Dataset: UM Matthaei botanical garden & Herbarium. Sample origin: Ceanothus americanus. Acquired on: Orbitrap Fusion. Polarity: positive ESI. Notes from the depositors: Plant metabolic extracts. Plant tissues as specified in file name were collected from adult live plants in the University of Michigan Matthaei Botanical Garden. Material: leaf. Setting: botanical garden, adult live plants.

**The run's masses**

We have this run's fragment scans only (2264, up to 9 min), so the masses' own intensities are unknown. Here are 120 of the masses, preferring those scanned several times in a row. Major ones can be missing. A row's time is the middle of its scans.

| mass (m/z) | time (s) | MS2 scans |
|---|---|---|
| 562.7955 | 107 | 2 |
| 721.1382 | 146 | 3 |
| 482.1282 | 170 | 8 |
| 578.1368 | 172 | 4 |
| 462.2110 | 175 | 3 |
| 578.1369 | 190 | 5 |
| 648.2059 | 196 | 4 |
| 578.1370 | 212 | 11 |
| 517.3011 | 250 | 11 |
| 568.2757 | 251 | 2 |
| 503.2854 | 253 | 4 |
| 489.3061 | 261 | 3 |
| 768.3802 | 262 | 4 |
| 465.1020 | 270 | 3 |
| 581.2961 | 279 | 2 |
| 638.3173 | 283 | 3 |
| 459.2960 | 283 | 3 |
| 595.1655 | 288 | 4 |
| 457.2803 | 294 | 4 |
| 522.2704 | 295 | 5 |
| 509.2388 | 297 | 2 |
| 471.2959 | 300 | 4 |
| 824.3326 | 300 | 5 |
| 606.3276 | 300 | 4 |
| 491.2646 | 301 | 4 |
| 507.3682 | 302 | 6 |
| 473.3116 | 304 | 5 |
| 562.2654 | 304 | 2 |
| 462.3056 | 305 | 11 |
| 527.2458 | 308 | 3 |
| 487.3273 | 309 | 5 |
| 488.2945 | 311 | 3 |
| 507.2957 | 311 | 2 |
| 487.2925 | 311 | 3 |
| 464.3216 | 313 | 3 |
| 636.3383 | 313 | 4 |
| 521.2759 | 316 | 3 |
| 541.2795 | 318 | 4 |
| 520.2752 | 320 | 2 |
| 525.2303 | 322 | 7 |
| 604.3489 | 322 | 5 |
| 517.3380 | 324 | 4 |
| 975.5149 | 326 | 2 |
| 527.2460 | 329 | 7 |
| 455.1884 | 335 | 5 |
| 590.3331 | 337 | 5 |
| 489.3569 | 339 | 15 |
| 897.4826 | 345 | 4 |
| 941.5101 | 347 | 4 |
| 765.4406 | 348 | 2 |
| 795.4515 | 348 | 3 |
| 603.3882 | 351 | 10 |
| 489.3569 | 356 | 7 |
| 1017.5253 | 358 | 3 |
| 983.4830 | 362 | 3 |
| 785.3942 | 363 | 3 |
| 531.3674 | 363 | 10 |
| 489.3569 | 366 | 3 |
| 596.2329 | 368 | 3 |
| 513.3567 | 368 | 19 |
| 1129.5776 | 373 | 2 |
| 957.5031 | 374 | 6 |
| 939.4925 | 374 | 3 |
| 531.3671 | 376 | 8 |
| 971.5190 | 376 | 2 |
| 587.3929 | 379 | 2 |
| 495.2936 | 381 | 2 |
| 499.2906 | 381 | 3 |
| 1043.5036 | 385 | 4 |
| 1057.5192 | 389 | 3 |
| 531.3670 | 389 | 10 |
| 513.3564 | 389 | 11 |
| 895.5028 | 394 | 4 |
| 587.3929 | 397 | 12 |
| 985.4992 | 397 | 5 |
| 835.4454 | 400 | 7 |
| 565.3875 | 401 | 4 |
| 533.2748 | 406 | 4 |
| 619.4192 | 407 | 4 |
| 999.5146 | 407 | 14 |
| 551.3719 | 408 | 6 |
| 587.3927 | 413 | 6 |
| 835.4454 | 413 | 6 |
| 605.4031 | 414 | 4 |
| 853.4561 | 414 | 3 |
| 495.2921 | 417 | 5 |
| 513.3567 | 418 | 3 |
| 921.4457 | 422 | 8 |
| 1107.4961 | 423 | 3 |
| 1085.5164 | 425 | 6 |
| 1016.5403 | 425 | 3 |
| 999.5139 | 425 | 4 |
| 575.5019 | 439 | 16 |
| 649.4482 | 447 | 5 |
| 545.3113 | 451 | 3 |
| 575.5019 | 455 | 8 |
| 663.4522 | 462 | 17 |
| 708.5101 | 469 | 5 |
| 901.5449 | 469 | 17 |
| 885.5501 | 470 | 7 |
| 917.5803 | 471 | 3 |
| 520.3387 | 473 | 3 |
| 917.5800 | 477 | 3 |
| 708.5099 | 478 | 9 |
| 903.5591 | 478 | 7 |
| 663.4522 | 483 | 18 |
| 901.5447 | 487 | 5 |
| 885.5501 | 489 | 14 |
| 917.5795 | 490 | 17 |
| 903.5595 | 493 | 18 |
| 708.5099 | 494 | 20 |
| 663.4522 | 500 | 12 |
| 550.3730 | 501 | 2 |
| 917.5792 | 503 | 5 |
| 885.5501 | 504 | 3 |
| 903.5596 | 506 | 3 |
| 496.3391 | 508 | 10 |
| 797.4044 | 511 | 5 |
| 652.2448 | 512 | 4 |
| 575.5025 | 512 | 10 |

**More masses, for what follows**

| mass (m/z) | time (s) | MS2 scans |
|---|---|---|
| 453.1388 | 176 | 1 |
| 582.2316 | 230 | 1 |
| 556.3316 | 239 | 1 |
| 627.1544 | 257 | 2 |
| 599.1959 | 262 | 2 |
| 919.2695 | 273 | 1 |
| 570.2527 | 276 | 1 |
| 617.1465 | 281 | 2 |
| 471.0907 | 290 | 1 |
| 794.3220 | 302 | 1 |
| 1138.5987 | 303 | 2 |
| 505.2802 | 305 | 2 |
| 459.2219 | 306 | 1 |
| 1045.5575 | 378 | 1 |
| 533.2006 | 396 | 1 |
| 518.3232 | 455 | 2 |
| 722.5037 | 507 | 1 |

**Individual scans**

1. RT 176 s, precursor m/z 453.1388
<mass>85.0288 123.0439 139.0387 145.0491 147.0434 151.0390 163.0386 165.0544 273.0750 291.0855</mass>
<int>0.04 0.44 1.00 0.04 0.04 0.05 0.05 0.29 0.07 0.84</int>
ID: [M+H]+ of C21H24O11; a weak lead is Catechin 7-O-glucopyranoside, OCC1OC(Oc2cc(O)c3c(c2)OC(c2ccc(O)c(O)c2)C(O)C3)C(O)C(O)C1O or something close to it. Confidence 0.52. Likely class: Flavonoids.
Structure candidates for C21H24O11 [M+H]+, most likely first:
- Catechin 7-O-glucopyranoside, OCC1OC(Oc2cc(O)c3c(c2)OC(c2ccc(O)c(O)c2)C(O)C3)C(O)C(O)C1O 0.40
- Catechin-5-O-glucoside, OCC1OC(Oc2cc(O)cc3c2CC(O)C(c2ccc(O)c(O)c2)O3)C(O)C(O)C1O 0.17
- Catechin 4'-O-glucopyranoside, OCC1OC(Oc2ccc(C3Oc4cc(O)cc(O)c4CC3O)cc2O)C(O)C(O)C1O 0.07
- Catechin 3'-glucoside, OCC1OC(Oc2cc(C3Oc4cc(O)cc(O)c4CC3O)ccc2O)C(O)C(O)C1O 0.05
- something else 0.31
Annotated peaks:
- m/z 291.0855 C15H15O6+ (C6H10O5 lost)
- m/z 273.0750 C15H13O5+ (C6H12O6 lost)
- m/z 165.0544 C9H9O3+
- m/z 163.0386 C9H7O3+
- m/z 151.0390 C8H7O3+
- m/z 147.0434 C9H7O2+
- m/z 139.0387 C7H7O3+
- m/z 123.0439 C7H7O2+
- m/z 85.0288 C4H5O2+

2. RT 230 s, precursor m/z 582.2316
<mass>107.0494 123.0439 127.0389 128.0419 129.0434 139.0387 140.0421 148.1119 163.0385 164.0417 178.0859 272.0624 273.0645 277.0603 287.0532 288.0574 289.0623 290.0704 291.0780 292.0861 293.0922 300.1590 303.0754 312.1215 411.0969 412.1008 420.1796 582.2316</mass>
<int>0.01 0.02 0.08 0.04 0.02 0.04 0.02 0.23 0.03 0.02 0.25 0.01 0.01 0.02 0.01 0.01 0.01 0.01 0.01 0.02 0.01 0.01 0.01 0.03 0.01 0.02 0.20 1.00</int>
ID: [M+H]+ of C31H35NO10; a weak lead is COc1cc2c(cc1O)CCN1C(Cc3ccc(O)cc3)c3cc(OC4OC(CO)C(O)C(O)C4O)c(O)cc3CC21 or something close to it. Confidence 0.52. Likely class: Protoberberine alkaloids and derivatives.
Annotated peaks:
- m/z 582.2316 C31H36NO10+ (precursor)
- m/z 420.1796 C25H26NO5+ (C6H10O5 lost)
- m/z 312.1215 C15H20O7+•
- m/z 178.0859 C10H12NO2+
- m/z 163.0385 C9H7O3+
- m/z 148.1119 C10H14N+
- m/z 139.0387 C7H7O3+
- m/z 127.0389 C6H7O3+
- m/z 123.0439 C7H7O2+

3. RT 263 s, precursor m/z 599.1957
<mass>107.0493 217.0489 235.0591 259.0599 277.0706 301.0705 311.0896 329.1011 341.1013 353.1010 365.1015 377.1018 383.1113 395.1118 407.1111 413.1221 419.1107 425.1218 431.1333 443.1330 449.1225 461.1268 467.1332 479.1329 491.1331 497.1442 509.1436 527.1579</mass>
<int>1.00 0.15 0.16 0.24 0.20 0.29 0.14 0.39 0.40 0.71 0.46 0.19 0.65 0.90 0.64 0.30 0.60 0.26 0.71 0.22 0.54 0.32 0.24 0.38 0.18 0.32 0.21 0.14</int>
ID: [M+H]+ of C27H34O15, probably Phloretin + C-Hex, C-Hex, O=C(CCc1ccc(O)cc1)c1c(O)c(C2OC(CO)C(O)C(O)C2O)c(O)c(C2OC(CO)C(O)C(O)C2O)c1O. Confidence 0.75. Likely class: Linear 1,3-diarylpropanoids.
Structure candidates for C27H34O15 [M+H]+, most likely first:
- Phloretin + C-Hex, C-Hex, O=C(CCc1ccc(O)cc1)c1c(O)c(C2OC(CO)C(O)C(O)C2O)c(O)c(C2OC(CO)C(O)C(O)C2O)c1O 0.75
- O=C(CCc1cc(C2OC(CO)C(O)C(O)C2O)c(O)c(C2OC(CO)C(O)C(O)C2O)c1)c1c(O)cc(O)cc1O 0.04
- something else 0.21
Annotated peaks:
- m/z 527.1579 C27H27O11+
- m/z 509.1436 C27H25O10+
- m/z 497.1442 C26H25O10+
- m/z 479.1329 C26H23O9+
- m/z 467.1332 C25H23O9+
- m/z 449.1225 C25H21O8+
- m/z 431.1333 C22H23O9+ (C5H12O6 lost)
- m/z 419.1107 C24H19O7+
- m/z 341.1013 C19H17O6+
- m/z 329.1011 C18H17O6+
- m/z 301.0705 C16H13O6+
- m/z 277.0706 C14H13O6+
- m/z 259.0599 C14H11O5+
- m/z 235.0591 C12H11O5+
- m/z 217.0489 C12H9O4+
- m/z 107.0493 C7H7O+ hydroxybenzyl

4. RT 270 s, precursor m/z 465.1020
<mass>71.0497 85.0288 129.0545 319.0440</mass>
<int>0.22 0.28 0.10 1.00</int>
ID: Neutral formula C21H20O12 ([M+H]+); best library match Myricitrin, SMILES CC1OC(Oc2c(-c3cc(O)c(O)c(O)c3)oc3cc(O)cc(O)c3c2=O)C(O)C(O)C1O. Stereochemistry is not determined. Belongs to Flavonoids.
Annotated peaks:
- m/z 319.0440 C15H11O8+ (C6H10O4 lost)
- m/z 129.0545 C6H9O3+
- m/z 85.0288 C4H5O2+
- m/z 71.0497 C4H7O+

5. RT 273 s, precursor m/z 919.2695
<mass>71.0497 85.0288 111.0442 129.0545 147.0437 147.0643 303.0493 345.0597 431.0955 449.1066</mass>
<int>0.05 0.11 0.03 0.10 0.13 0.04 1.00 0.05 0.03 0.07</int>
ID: [M+H]+ of C39H50O25; a weak lead is CC1OC(OCC2OC(OC3C(Oc4c(-c5ccc(O)c(O)c5)oc5cc(OC6OC(C)C(O)C(O)C6O)cc(O)c5c4=O)OC(CO)C(O)C3O)C(O)C(O)C2O)C(O)C(O)C1O or something close to it. Confidence 0.53. Likely class: Flavonoids.
Structure candidates for C39H50O25 [M+H]+, most likely first:
- CC1OC(OCC2OC(OC3C(Oc4c(-c5ccc(O)c(O)c5)oc5cc(OC6OC(C)C(O)C(O)C6O)cc(O)c5c4=O)OC(CO)C(O)C3O)C(O)C(O)C2O)C(O)C(O)C1O 0.14
- CC1OC(OCC2OC(Oc3c(-c4ccc(O)c(O)c4)oc4cc(OC5OC(C)C(O)C(O)C5O)cc(O)c4c3=O)C(OC3OC(CO)C(O)C(O)C3O)C(O)C2O)C(O)C(O)C1O 0.05
- Quercetin 3-(glucosyl-(1->4)-rhamnoside) 7-rutinoside, CC1OC(OCC2OC(Oc3cc(O)c4c(=O)c(OC5OC(C)C(OC6OC(CO)C(O)C(O)C6O)C(O)C5O)c(-c5ccc(O)c(O)c5)oc4c3)C(O)C(O)C2O)C(O)C(O)C1O 0.05
- CC1OC(Oc2cc(O)c3c(=O)c(OC4OC(COC5OC(C)C(O)C(OC6OC(CO)C(O)C(O)C6O)C5O)C(O)C(O)C4O)c(-c4ccc(O)c(O)c4)oc3c2)C(O)C(O)C1O (in silico) 0.05
- CC1OC(Oc2cc(O)c3c(=O)c(OC4OC(COC5OC(CO)C(O)C(O)C5O)C(O)C(O)C4OC4OC(C)C(O)C(O)C4O)c(-c4ccc(O)c(O)c4)oc3c2)C(O)C(O)C1O (in silico) 0.05
- something else 0.66
Annotated peaks:
- m/z 449.1066 C21H21O11+
- m/z 345.0597 C17H13O8+
- m/z 303.0493 C15H11O7+
- m/z 147.0437 C9H7O2+
- m/z 129.0545 C6H9O3+
- m/z 85.0288 C4H5O2+
- m/z 71.0497 C4H7O+

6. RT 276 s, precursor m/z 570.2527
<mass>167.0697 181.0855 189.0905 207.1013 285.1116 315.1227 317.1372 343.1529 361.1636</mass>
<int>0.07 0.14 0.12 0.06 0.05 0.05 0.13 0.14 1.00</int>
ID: [M+NH4]+ of C27H36O12; a weak lead is COc1cc(C2Oc3c(OC)cc(CCCO)cc3C2COC2OC(CO)C(O)C(O)C2O)cc(OC)c1O or something close to it. Confidence 0.52. Likely class: 2-arylbenzofuran flavonoids.
Annotated peaks:
- m/z 361.1636 C20H25O6+
- m/z 343.1529 C20H23O5+
- m/z 317.1372 C18H21O5+
- m/z 315.1227 C18H19O5+
- m/z 285.1116 C17H17O4+
- m/z 207.1013 C12H15O3+
- m/z 189.0905 C12H13O2+
- m/z 181.0855 C10H13O3+
- m/z 167.0697 C9H11O3+

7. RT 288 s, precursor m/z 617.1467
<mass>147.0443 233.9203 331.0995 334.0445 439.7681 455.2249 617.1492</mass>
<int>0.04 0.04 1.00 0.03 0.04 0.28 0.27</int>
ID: [M+Na]+ of C27H30O15; probably kaempferol-3-O-rutinoside, CC1OC(OCC2OC(Oc3c(-c4ccc(O)cc4)oc4cc(O)cc(O)c4c3=O)C(O)C(O)C2O)C(O)C(O)C1O or a near isomer. Confidence 0.71. Likely class: Flavonoids.
Annotated peaks:
- m/z 617.1492 C27H30NaO15+ (precursor)
- m/z 331.0995 C12H20NaO9+
- m/z 147.0443 C9H7O2+

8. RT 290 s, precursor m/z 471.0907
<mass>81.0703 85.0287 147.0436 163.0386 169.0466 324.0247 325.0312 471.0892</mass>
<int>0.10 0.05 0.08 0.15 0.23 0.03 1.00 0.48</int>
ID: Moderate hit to quercitrin, CC1OC(Oc2c(-c3ccc(O)c(O)c3)oc3cc(O)cc(O)c3c2=O)C(O)C(O)C1O; C21H20O11 as [M+Na]+. The formula is firmer than the structure. Belongs to Phenylpropanoids and polyketides > Flavonoids.
Annotated peaks:
- m/z 471.0892 C21H20NaO11+ (precursor)
- m/z 325.0312 C15H10NaO7+ (C6H10O4 lost)
- m/z 169.0466 C6H10NaO4+
- m/z 85.0287 C4H5O2+

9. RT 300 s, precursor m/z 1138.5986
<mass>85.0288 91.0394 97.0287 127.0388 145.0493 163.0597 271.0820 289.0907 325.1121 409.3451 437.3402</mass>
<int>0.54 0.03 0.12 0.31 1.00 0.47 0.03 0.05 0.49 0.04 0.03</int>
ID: [M+NH4]+ of C54H88O24; a weak lead is CC1(C)CCC2(C(=O)OC3OC(CO)C(O)C(O)C3O)C(O)CC3(C)C(=CCC4C5(C)CCC(OC6OC(CO)C(O)C(OC7OC(CO)C(O)C(OC8OC(CO)C(O)C(O)C8O)C7O)C6O)C(C)(C)C5CCC43C)C2C1 or something close to it. Confidence 0.52. Likely class: Prenol lipids.
Annotated peaks:
- m/z 409.3451 C29H45O+
- m/z 325.1121 C12H21O10+
- m/z 289.0907 C12H17O8+
- m/z 163.0597 C6H11O5+
- m/z 145.0493 C6H9O4+
- m/z 127.0388 C6H7O3+
- m/z 97.0287 C5H5O2+
- m/z 85.0288 C4H5O2+

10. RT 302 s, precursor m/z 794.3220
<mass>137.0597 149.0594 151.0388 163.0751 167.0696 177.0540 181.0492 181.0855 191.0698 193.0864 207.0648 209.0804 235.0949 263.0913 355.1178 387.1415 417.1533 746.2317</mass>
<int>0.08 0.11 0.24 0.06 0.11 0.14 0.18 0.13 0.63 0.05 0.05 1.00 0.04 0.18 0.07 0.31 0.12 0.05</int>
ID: [M+NH4]+ of C38H48O17; a weak lead is COc1cc(C(O)C(CO)Oc2c(OC)cc(C3OC(c4cc(OC)c(O)c(OC)c4)C4COCC34)cc2OC)ccc1OC1OC(CO)C(O)C(O)C1O or something close to it. Confidence 0.52. Likely class: Lignan glycosides.
Annotated peaks:
- m/z 417.1533 C22H25O8+
- m/z 355.1178 C20H19O6+
- m/z 263.0913 C14H15O5+
- m/z 209.0804 C11H13O4+
- m/z 207.0648 C11H11O4+
- m/z 193.0864 C11H13O3+
- m/z 191.0698 C11H11O3+
- m/z 181.0855 C10H13O3+
- m/z 181.0492 C9H9O4+
- m/z 177.0540 C10H9O3+
- m/z 167.0696 C9H11O3+
- m/z 163.0751 C10H11O2+
- m/z 151.0388 C8H7O3+
- m/z 149.0594 C9H9O2+
- m/z 137.0597 C8H9O2+

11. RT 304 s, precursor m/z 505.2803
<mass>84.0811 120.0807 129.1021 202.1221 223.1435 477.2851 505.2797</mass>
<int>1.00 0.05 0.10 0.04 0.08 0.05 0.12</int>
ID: [M+H]+ of C29H36N4O4; a weak lead is Ceanothine B, CC(C)C1Oc2ccc(cc2)C=CNC(=O)C(Cc2ccccc2)NC(=O)C1NC(=O)C1CCCN1C or something close to it. Confidence 0.50.
Annotated peaks:
- m/z 505.2797 C29H37N4O4+ (precursor)
- m/z 477.2851 C28H37N4O3+ (CO lost)
- m/z 223.1435 C12H19N2O2+
- m/z 129.1021 C6H13N2O+
- m/z 120.0807 C8H10N+
- m/z 84.0811 C5H10N+

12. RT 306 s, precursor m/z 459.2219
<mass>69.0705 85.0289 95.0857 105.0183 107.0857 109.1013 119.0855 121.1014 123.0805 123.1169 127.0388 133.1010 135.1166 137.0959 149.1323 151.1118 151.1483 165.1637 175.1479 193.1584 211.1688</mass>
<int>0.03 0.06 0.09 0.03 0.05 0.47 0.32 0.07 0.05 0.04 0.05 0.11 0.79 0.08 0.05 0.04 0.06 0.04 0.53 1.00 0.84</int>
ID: [M+H]+ of C22H34O10; a weak lead is CC1=CC(=O)CC(C)(C)C1CCC(C)OC1OC(COC(=O)CC(=O)O)C(O)C(O)C1O or something close to it. Confidence 0.70. Likely class: Fatty Acyls.
Annotated peaks:
- m/z 211.1688 C13H23O2+
- m/z 193.1584 C13H21O+
- m/z 175.1479 C13H19+
- m/z 151.1483 C11H19+
- m/z 149.1323 C11H17+
- m/z 137.0959 C9H13O+
- m/z 135.1166 C10H15+
- m/z 133.1010 C10H13+
- m/z 127.0388 C6H7O3+
- m/z 123.0805 C8H11O+
- m/z 121.1014 C9H13+
- m/z 119.0855 C9H11+
- m/z 109.1013 C8H13+
- m/z 107.0857 C8H11+
- m/z 95.0857 C7H11+
- m/z 85.0289 C4H5O2+

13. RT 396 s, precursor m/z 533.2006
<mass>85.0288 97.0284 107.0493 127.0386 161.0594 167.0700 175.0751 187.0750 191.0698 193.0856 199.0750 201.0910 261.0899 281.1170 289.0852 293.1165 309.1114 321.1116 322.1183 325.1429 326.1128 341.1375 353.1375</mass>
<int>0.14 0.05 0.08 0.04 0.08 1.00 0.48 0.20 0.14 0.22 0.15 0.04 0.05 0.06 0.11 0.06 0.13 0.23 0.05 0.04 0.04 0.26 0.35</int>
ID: [M+H-H2O]+ of C27H34O12; a weak lead is COc1cc(C2Oc3c(OC)cc(C=CCO)cc3C2COC2OC(CO)C(O)C(O)C2O)cc(OC)c1O or something close to it. Confidence 0.52. Likely class: 2-arylbenzofuran flavonoids.
Annotated peaks:
- m/z 353.1375 C21H21O5+ (C6H12O6 lost)
- m/z 341.1375 C20H21O5+ (C7H12O6 lost)
- m/z 321.1116 C20H17O4+
- m/z 309.1114 C19H17O4+
- m/z 293.1165 C19H17O3+
- m/z 289.0852 C19H13O3+
- m/z 281.1170 C18H17O3+
- m/z 261.0899 C18H13O2+
- m/z 199.0750 C13H11O2+
- m/z 193.0856 C11H13O3+
- m/z 191.0698 C11H11O3+
- m/z 187.0750 C12H11O2+
- m/z 175.0751 C11H11O2+
- m/z 167.0700 C9H11O3+
- m/z 161.0594 C10H9O2+
- m/z 107.0493 C7H7O+
- m/z 97.0284 C5H5O2+
- m/z 85.0288 C4H5O2+

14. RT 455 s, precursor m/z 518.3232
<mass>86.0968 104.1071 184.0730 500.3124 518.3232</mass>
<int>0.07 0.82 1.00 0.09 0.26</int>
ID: Fragments are those of a lysophosphatidylcholine. Mass fits LPC 18:3, C26H48NO7P, as [M+H]+. The chain is known only by its carbons and double bonds.
Annotated peaks:
- m/z 518.3232 C26H49NO7P+ (precursor)
- m/z 500.3124 C26H47NO6P+ (H2O lost)
- m/z 184.0730 C5H15NO4P+
- m/z 104.1071 C5H14NO+
- m/z 86.0968 C5H12N+

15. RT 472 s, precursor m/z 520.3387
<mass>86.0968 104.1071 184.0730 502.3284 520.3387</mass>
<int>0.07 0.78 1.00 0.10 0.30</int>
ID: [M+H]+ of LPC 18:2, C26H50NO7P (rule-based lipid annotation). The chain is known only by its carbons and double bonds.
Annotated peaks:
- m/z 520.3387 C26H51NO7P+ (precursor)
- m/z 502.3284 C26H49NO6P+ (H2O lost)
- m/z 184.0730 C5H15NO4P+
- m/z 104.1071 C5H14NO+
- m/z 86.0968 C5H12N+

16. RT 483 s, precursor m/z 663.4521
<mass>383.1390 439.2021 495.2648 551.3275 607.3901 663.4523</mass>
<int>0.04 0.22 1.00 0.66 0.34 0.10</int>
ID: Tris(2,4-di-tert-butylphenyl)phosphate, C42H63O4P, [M+H]+, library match (level 2). SMILES CC(C)(C)c1ccc(OP(=O)(Oc2ccc(C(C)(C)C)cc2C(C)(C)C)Oc2ccc(C(C)(C)C)cc2C(C)(C)C)c(C(C)(C)C)c1. Compound class: Organic acids and derivatives > Organic phosphoric acids and derivatives.
Annotated peaks:
- m/z 663.4523 C42H64O4P+ (precursor)
- m/z 607.3901 C38H56O4P+ (C4H8 lost)
- m/z 551.3275 C34H48O4P+ (C8H16 lost)
- m/z 495.2648 C30H40O4P+ (C12H24 lost)
- m/z 439.2021 C26H32O4P+
- m/z 383.1390 C22H24O4P+

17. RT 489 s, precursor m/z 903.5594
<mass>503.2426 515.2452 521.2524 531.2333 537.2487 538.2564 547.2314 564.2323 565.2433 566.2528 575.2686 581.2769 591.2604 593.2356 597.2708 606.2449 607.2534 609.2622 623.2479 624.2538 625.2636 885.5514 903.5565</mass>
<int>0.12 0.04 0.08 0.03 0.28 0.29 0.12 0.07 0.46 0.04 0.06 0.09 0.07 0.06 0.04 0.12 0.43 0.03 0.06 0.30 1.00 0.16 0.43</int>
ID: [M+H]+ of C55H74N4O7; a weak lead is C=Cc1c(C)c2cc3nc(c4c5nc(cc6[nH]c(cc1[nH]2)c(C)c6CC)C(C)=C5C(=O)OC4(O)C(=O)OC)C(CCC(=O)OCC=C(C)CCCC(C)CCCC(C)CCCC(C)C)C3C or something close to it. Confidence 0.61. Likely class: Tetrapyrroles and derivatives.
Annotated peaks:
- m/z 903.5565 C55H75N4O7+ (precursor)
- m/z 885.5514 C55H73N4O6+ (H2O lost)
- m/z 625.2636 C35H37N4O7+
- m/z 623.2479 C35H35N4O7+
- m/z 607.2534 C35H35N4O6+
- m/z 606.2449 C35H34N4O6+•
- m/z 591.2604 C35H35N4O5+
- m/z 581.2769 C34H37N4O5+
- m/z 575.2686 C35H35N4O4+
- m/z 565.2433 C33H33N4O5+
- m/z 547.2314 C30H33N3O7+•
- m/z 537.2487 C32H33N4O4+
- m/z 521.2524 C31H37O7+

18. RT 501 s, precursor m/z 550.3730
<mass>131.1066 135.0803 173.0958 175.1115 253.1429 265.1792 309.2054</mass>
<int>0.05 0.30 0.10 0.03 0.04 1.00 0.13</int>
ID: Tentatively CCCCOCCOCC(O)COc1ccc(C(C)(C)c2ccc(OCC(O)COCCCC)cc2)cc1 (C31H48O7, [M+NH4]+). Confidence 0.65. Likely class: Benzene and substituted derivatives.
Structure candidates for C31H48O7 [M+NH4]+, most likely first:
- CCCCOCCOCC(O)COc1ccc(C(C)(C)c2ccc(OCC(O)COCCCC)cc2)cc1 0.65
- CC(C)COCCOCC(O)COc1ccc(C(C)(C)c2ccc(OCC(O)COCC(C)C)cc2)cc1 (in silico) 0.03
- something else 0.32
Annotated peaks:
- m/z 309.2054 C18H29O4+
- m/z 265.1792 C16H25O3+
- m/z 253.1429 C14H21O4+
- m/z 173.0958 C12H13O+
- m/z 135.0803 C9H11O+
- m/z 131.1066 C7H15O2+

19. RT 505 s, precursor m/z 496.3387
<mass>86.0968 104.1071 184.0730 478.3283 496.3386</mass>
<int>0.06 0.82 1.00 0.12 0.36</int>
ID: Lipid: LPC 16:0 (C24H50NO7P, [M+H]+). Branching and the place of the chain on the backbone are not determined.
Annotated peaks:
- m/z 496.3386 C24H51NO7P+ (precursor)
- m/z 478.3283 C24H49NO6P+ (H2O lost)
- m/z 184.0730 C5H15NO4P+
- m/z 104.1071 C5H14NO+
- m/z 86.0968 C5H12N+

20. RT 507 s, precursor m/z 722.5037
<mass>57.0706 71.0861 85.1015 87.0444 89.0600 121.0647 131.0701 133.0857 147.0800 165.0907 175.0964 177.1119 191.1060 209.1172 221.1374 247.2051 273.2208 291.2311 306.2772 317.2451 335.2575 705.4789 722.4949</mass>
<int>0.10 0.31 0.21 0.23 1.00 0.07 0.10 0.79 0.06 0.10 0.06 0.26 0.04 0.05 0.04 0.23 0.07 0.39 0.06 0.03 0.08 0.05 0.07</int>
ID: [M+NH4]+ of C37H68O12; a weak lead is CCCCCCCCCc1ccc(OCCOCCOCCOCCOCCOCCOCCOCCOCCOCCOCCO)cc1 or something close to it. Confidence 0.52. Likely class: Phenol ethers.
Structure candidates for C37H68O12 [M+NH4]+, most likely first:
- CCCCCCCCCc1ccc(OCCOCCOCCOCCOCCOCCOCCOCCOCCOCCOCCO)cc1 0.37
- CCCCCCC(C)(C)c1ccc(OCCOCCOCCOCCOCCOCCOCCOCCOCCOCCOCCO)cc1 0.11
- CCC(C)CCC(CC)c1ccc(OCCOCCOCCOCCOCCOCCOCCOCCOCCOCCOCCO)cc1 0.06
- something else 0.46
Annotated peaks:
- m/z 705.4789 C37H69O12+ (NH3 lost)
- m/z 335.2575 C21H35O3+
- m/z 291.2311 C19H31O2+
- m/z 273.2208 C19H29O+
- m/z 247.2051 C17H27O+
- m/z 209.1172 C12H17O3+
- m/z 191.1060 C12H15O2+
- m/z 177.1119 C8H17O4+
- m/z 175.0964 C8H15O4+
- m/z 165.0907 C10H13O2+
- m/z 147.0800 C10H11O+
- m/z 133.0857 C6H13O3+
- m/z 131.0701 C6H11O3+
- m/z 121.0647 C8H9O+
- m/z 89.0600 C4H9O2+
- m/z 87.0444 C4H7O2+
- m/z 85.1015 C6H13+
- m/z 71.0861 C5H11+
- m/z 57.0706 C4H9+

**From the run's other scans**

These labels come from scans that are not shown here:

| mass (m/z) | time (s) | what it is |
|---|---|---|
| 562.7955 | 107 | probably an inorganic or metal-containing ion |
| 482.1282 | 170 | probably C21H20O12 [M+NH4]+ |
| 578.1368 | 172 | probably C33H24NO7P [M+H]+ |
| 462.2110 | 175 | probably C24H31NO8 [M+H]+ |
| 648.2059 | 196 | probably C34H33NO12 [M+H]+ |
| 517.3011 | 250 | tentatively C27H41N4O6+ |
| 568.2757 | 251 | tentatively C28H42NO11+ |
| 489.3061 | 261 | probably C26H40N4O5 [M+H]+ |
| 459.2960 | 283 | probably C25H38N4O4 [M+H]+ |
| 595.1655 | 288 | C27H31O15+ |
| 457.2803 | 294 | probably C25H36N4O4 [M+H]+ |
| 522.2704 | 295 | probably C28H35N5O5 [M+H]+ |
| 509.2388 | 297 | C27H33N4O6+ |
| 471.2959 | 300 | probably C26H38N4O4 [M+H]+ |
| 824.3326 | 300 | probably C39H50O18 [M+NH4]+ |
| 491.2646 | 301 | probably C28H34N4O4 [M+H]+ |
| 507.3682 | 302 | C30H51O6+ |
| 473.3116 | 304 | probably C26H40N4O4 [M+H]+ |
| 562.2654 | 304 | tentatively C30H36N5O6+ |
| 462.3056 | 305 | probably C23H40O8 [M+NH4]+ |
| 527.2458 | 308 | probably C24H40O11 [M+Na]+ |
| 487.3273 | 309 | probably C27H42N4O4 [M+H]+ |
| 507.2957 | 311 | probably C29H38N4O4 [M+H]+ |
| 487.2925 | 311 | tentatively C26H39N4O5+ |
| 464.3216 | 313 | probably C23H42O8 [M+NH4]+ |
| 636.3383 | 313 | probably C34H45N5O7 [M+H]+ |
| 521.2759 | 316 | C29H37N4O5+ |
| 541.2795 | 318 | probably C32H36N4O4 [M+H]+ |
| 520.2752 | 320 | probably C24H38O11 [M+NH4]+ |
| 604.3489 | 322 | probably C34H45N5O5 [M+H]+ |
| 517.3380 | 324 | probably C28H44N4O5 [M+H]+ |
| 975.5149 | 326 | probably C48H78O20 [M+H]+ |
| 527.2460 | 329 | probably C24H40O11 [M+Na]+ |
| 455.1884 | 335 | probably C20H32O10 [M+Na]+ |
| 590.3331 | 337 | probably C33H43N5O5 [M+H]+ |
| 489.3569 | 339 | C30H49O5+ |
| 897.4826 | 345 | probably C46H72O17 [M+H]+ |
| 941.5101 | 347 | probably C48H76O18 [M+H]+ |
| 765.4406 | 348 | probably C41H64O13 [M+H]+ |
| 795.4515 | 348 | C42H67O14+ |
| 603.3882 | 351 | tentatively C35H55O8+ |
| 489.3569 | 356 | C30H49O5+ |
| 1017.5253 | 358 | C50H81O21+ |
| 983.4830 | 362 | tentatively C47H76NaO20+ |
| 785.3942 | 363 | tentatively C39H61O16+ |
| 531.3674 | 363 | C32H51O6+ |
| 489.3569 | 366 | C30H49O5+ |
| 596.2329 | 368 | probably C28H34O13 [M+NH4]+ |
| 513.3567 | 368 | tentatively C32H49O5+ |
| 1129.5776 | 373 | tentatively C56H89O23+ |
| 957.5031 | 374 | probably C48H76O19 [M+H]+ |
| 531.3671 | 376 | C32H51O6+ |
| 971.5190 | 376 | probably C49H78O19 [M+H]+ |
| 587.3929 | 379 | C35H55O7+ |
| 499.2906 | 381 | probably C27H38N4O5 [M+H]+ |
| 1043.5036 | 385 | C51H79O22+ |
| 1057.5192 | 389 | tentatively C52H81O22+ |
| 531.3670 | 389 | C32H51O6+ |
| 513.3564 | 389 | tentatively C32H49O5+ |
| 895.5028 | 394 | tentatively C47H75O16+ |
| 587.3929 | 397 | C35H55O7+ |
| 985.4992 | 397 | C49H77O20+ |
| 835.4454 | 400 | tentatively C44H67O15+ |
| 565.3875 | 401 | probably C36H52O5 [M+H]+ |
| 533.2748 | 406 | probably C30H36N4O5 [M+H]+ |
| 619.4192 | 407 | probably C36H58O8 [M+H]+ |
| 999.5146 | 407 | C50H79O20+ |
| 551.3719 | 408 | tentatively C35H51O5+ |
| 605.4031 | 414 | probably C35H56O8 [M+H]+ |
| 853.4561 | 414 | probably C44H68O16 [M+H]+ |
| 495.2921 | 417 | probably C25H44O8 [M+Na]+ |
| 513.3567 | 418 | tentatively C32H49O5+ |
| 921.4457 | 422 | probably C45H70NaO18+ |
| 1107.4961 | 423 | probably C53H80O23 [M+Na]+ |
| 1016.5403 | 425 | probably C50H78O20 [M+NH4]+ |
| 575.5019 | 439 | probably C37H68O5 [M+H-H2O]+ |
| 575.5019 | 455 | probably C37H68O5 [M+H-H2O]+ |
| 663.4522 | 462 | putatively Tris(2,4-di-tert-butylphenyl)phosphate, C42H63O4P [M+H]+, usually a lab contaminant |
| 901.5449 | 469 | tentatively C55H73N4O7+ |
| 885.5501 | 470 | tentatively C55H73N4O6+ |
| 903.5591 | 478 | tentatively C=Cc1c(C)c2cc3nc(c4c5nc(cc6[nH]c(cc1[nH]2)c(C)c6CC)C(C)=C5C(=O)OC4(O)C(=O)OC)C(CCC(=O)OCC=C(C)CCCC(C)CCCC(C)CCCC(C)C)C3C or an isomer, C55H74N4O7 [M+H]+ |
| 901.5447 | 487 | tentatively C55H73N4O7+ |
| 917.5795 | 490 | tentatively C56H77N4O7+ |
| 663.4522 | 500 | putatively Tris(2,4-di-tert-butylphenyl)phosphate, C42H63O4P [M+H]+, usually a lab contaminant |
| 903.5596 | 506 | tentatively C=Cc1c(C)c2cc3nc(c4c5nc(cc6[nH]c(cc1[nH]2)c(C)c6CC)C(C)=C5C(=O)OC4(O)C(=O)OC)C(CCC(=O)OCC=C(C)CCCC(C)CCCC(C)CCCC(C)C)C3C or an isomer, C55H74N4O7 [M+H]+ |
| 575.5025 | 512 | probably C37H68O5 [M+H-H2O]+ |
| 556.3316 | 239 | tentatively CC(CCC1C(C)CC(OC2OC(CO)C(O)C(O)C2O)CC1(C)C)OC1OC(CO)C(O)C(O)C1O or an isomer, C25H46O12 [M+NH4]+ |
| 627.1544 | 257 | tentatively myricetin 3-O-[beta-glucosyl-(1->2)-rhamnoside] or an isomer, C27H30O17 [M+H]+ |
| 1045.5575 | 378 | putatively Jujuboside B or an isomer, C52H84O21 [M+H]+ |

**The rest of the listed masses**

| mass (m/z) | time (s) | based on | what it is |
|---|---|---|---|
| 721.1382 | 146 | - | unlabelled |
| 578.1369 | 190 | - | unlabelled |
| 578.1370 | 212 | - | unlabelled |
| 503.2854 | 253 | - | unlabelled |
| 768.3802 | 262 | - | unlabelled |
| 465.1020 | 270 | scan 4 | putatively Myricitrin or an isomer, C21H20O12 [M+H]+ |
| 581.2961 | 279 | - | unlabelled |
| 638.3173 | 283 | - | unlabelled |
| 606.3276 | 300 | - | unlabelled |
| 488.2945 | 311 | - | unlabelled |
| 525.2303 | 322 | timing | probably [M+Na]+ of the molecule that gives 520.2752 (C24H38O11) |
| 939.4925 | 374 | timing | probably [M+H-H2O]+ of the molecule that gives 957.5031 (C48H76O19) |
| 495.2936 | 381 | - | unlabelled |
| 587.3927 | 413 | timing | probably [M+H-H2O]+ of the molecule that gives 605.4031 (C35H56O8) |
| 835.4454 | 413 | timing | probably [M+H-H2O]+ of the molecule that gives 853.4561 (C44H68O16) |
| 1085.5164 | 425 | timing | probably [M+H]+ of the molecule that gives 1107.4961 (C53H80O23) |
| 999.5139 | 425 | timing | probably [M+H]+ of the molecule that gives 1016.5403 (C50H78O20) |
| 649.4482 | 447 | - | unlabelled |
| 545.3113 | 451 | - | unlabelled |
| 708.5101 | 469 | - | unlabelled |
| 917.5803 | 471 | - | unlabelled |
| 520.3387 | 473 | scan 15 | LPC 18:2, C26H50NO7P [M+H]+ |
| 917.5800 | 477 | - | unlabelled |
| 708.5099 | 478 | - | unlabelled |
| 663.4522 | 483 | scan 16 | putatively Tris(2,4-di-tert-butylphenyl)phosphate, C42H63O4P [M+H]+, usually a lab contaminant |
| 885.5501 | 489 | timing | probably [M+H-H2O]+ of the molecule that gives 903.5595 (C55H74N4O7) |
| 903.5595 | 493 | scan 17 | tentatively C=Cc1c(C)c2cc3nc(c4c5nc(cc6[nH]c(cc1[nH]2)c(C)c6CC)C(C)=C5C(=O)OC4(O)C(=O)OC)C(CCC(=O)OCC=C(C)CCCC(C)CCCC(C)CCCC(C)C)C3C or an isomer, C55H74N4O7 [M+H]+ |
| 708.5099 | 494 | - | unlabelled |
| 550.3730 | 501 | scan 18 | tentatively CCCCOCCOCC(O)COc1ccc(C(C)(C)c2ccc(OCC(O)COCCCC)cc2)cc1, C31H48O7 [M+NH4]+, usually a lab contaminant |
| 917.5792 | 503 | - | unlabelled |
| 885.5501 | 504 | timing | probably [M+H-H2O]+ of the molecule that gives 903.5596 (C55H74N4O7) |
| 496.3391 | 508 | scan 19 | LPC 16:0, C24H50NO7P [M+H]+ |
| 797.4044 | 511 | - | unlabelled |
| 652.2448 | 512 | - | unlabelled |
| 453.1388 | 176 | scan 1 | tentatively Catechin 7-O-glucopyranoside or an isomer, C21H24O11 [M+H]+ |
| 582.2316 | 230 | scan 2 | tentatively COc1cc2c(cc1O)CCN1C(Cc3ccc(O)cc3)c3cc(OC4OC(CO)C(O)C(O)C4O)c(O)cc3CC21 or an isomer, C31H35NO10 [M+H]+ |
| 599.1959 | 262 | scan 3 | likely Phloretin + C-Hex, C-Hex, C27H34O15 [M+H]+ |
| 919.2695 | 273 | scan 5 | tentatively CC1OC(OCC2OC(OC3C(Oc4c(-c5ccc(O)c(O)c5)oc5cc(OC6OC(C)C(O)C(O)C6O)cc(O)c5c4=O)OC(CO)C(O)C3O)C(O)C(O)C2O)C(O)C(O)C1O or an isomer, C39H50O25 [M+H]+ |
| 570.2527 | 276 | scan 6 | tentatively COc1cc(C2Oc3c(OC)cc(CCCO)cc3C2COC2OC(CO)C(O)C(O)C2O)cc(OC)c1O or an isomer, C27H36O12 [M+NH4]+ |
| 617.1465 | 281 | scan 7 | likely kaempferol-3-O-rutinoside or an isomer, C27H30O15 [M+Na]+ |
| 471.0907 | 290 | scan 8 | tentatively quercitrin or an isomer, C21H20O11 [M+Na]+ |
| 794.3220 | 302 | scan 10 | tentatively COc1cc(C(O)C(CO)Oc2c(OC)cc(C3OC(c4cc(OC)c(O)c(OC)c4)C4COCC34)cc2OC)ccc1OC1OC(CO)C(O)C(O)C1O or an isomer, C38H48O17 [M+NH4]+ |
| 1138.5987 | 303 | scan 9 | tentatively CC1(C)CCC2(C(=O)OC3OC(CO)C(O)C(O)C3O)C(O)CC3(C)C(=CCC4C5(C)CCC(OC6OC(CO)C(O)C(OC7OC(CO)C(O)C(OC8OC(CO)C(O)C(O)C8O)C7O)C6O)C(C)(C)C5CCC43C)C2C1 or an isomer, C54H88O24 [M+NH4]+ |
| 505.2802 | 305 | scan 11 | tentatively Ceanothine B or an isomer, C29H36N4O4 [M+H]+ |
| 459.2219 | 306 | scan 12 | tentatively CC1=CC(=O)CC(C)(C)C1CCC(C)OC1OC(COC(=O)CC(=O)O)C(O)C(O)C1O or an isomer, C22H34O10 [M+H]+ |
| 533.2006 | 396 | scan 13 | tentatively COc1cc(C2Oc3c(OC)cc(C=CCO)cc3C2COC2OC(CO)C(O)C(O)C2O)cc(OC)c1O or an isomer, C27H34O12 [M+H-H2O]+ |
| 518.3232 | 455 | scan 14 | LPC 18:3, C26H48NO7P [M+H]+ |
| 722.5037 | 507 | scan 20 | tentatively CCCCCCCCCc1ccc(OCCOCCOCCOCCOCCOCCOCCOCCOCCOCCOCCO)cc1 or an isomer, C37H68O12 [M+NH4]+, usually a lab contaminant |

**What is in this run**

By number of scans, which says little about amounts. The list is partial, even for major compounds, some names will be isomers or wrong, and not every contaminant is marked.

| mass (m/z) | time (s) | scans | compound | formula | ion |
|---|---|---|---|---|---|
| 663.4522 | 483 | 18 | putatively Tris(2,4-di-tert-butylphenyl)phosphate, usually a lab contaminant | C42H63O4P | [M+H]+ |
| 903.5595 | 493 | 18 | tentatively C=Cc1c(C)c2cc3nc(c4c5nc(cc6[nH]c(cc1[nH]2)c(C)c6CC)C(C)=C5C(=O)OC4(O)C(=O)OC)C(CCC(=O)OCC=C(C)CCCC(C)CCCC(C)CCCC(C)C)C3C or an isomer | C55H74N4O7 | [M+H]+ |
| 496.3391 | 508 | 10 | LPC 16:0 | C24H50NO7P | [M+H]+ |
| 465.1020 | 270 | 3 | putatively Myricitrin or an isomer | C21H20O12 | [M+H]+ |
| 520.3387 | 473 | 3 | LPC 18:2 | C26H50NO7P | [M+H]+ |
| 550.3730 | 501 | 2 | tentatively CCCCOCCOCC(O)COc1ccc(C(C)(C)c2ccc(OCC(O)COCCCC)cc2)cc1, usually a lab contaminant | C31H48O7 | [M+NH4]+ |
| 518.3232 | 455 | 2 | LPC 18:3 | C26H48NO7P | [M+H]+ |
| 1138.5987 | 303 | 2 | tentatively CC1(C)CCC2(C(=O)OC3OC(CO)C(O)C(O)C3O)C(O)CC3(C)C(=CCC4C5(C)CCC(OC6OC(CO)C(O)C(OC7OC(CO)C(O)C(OC8OC(CO)C(O)C(O)C8O)C7O)C6O)C(C)(C)C5CCC43C)C2C1 or an isomer | C54H88O24 | [M+NH4]+ |
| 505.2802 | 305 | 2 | tentatively Ceanothine B or an isomer | C29H36N4O4 | [M+H]+ |
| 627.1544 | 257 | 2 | tentatively myricetin 3-O-[beta-glucosyl-(1->2)-rhamnoside] or an isomer | C27H30O17 | [M+H]+ |
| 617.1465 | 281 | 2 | likely kaempferol-3-O-rutinoside or an isomer | C27H30O15 | [M+Na]+ |
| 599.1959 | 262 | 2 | likely Phloretin + C-Hex, C-Hex | C27H34O15 | [M+H]+ |
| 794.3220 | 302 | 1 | tentatively COc1cc(C(O)C(CO)Oc2c(OC)cc(C3OC(c4cc(OC)c(O)c(OC)c4)C4COCC34)cc2OC)ccc1OC1OC(CO)C(O)C(O)C1O or an isomer | C38H48O17 | [M+NH4]+ |
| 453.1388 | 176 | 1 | tentatively Catechin 7-O-glucopyranoside or an isomer | C21H24O11 | [M+H]+ |
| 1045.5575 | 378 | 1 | putatively Jujuboside B or an isomer | C52H84O21 | [M+H]+ |
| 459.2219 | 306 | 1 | tentatively CC1=CC(=O)CC(C)(C)C1CCC(C)OC1OC(COC(=O)CC(=O)O)C(O)C(O)C1O or an isomer | C22H34O10 | [M+H]+ |
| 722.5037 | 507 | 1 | tentatively CCCCCCCCCc1ccc(OCCOCCOCCOCCOCCOCCOCCOCCOCCOCCOCCO)cc1 or an isomer, usually a lab contaminant | C37H68O12 | [M+NH4]+ |
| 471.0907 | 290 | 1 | tentatively quercitrin or an isomer | C21H20O11 | [M+Na]+ |
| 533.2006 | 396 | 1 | tentatively COc1cc(C2Oc3c(OC)cc(C=CCO)cc3C2COC2OC(CO)C(O)C(O)C2O)cc(OC)c1O or an isomer | C27H34O12 | [M+H-H2O]+ |
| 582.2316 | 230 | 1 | tentatively COc1cc2c(cc1O)CCN1C(Cc3ccc(O)cc3)c3cc(OC4OC(CO)C(O)C(O)C4O)c(O)cc3CC21 or an isomer | C31H35NO10 | [M+H]+ |
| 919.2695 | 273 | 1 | tentatively CC1OC(OCC2OC(OC3C(Oc4c(-c5ccc(O)c(O)c5)oc5cc(OC6OC(C)C(O)C(O)C6O)cc(O)c5c4=O)OC(CO)C(O)C3O)C(O)C(O)C2O)C(O)C(O)C1O or an isomer | C39H50O25 | [M+H]+ |
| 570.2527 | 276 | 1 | tentatively COc1cc(C2Oc3c(OC)cc(CCCO)cc3C2COC2OC(CO)C(O)C(O)C2O)cc(OC)c1O or an isomer | C27H36O12 | [M+NH4]+ |
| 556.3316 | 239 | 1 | tentatively CC(CCC1C(C)CC(OC2OC(CO)C(O)C(O)C2O)CC1(C)C)OC1OC(CO)C(O)C(O)C1O or an isomer | C25H46O12 | [M+NH4]+ |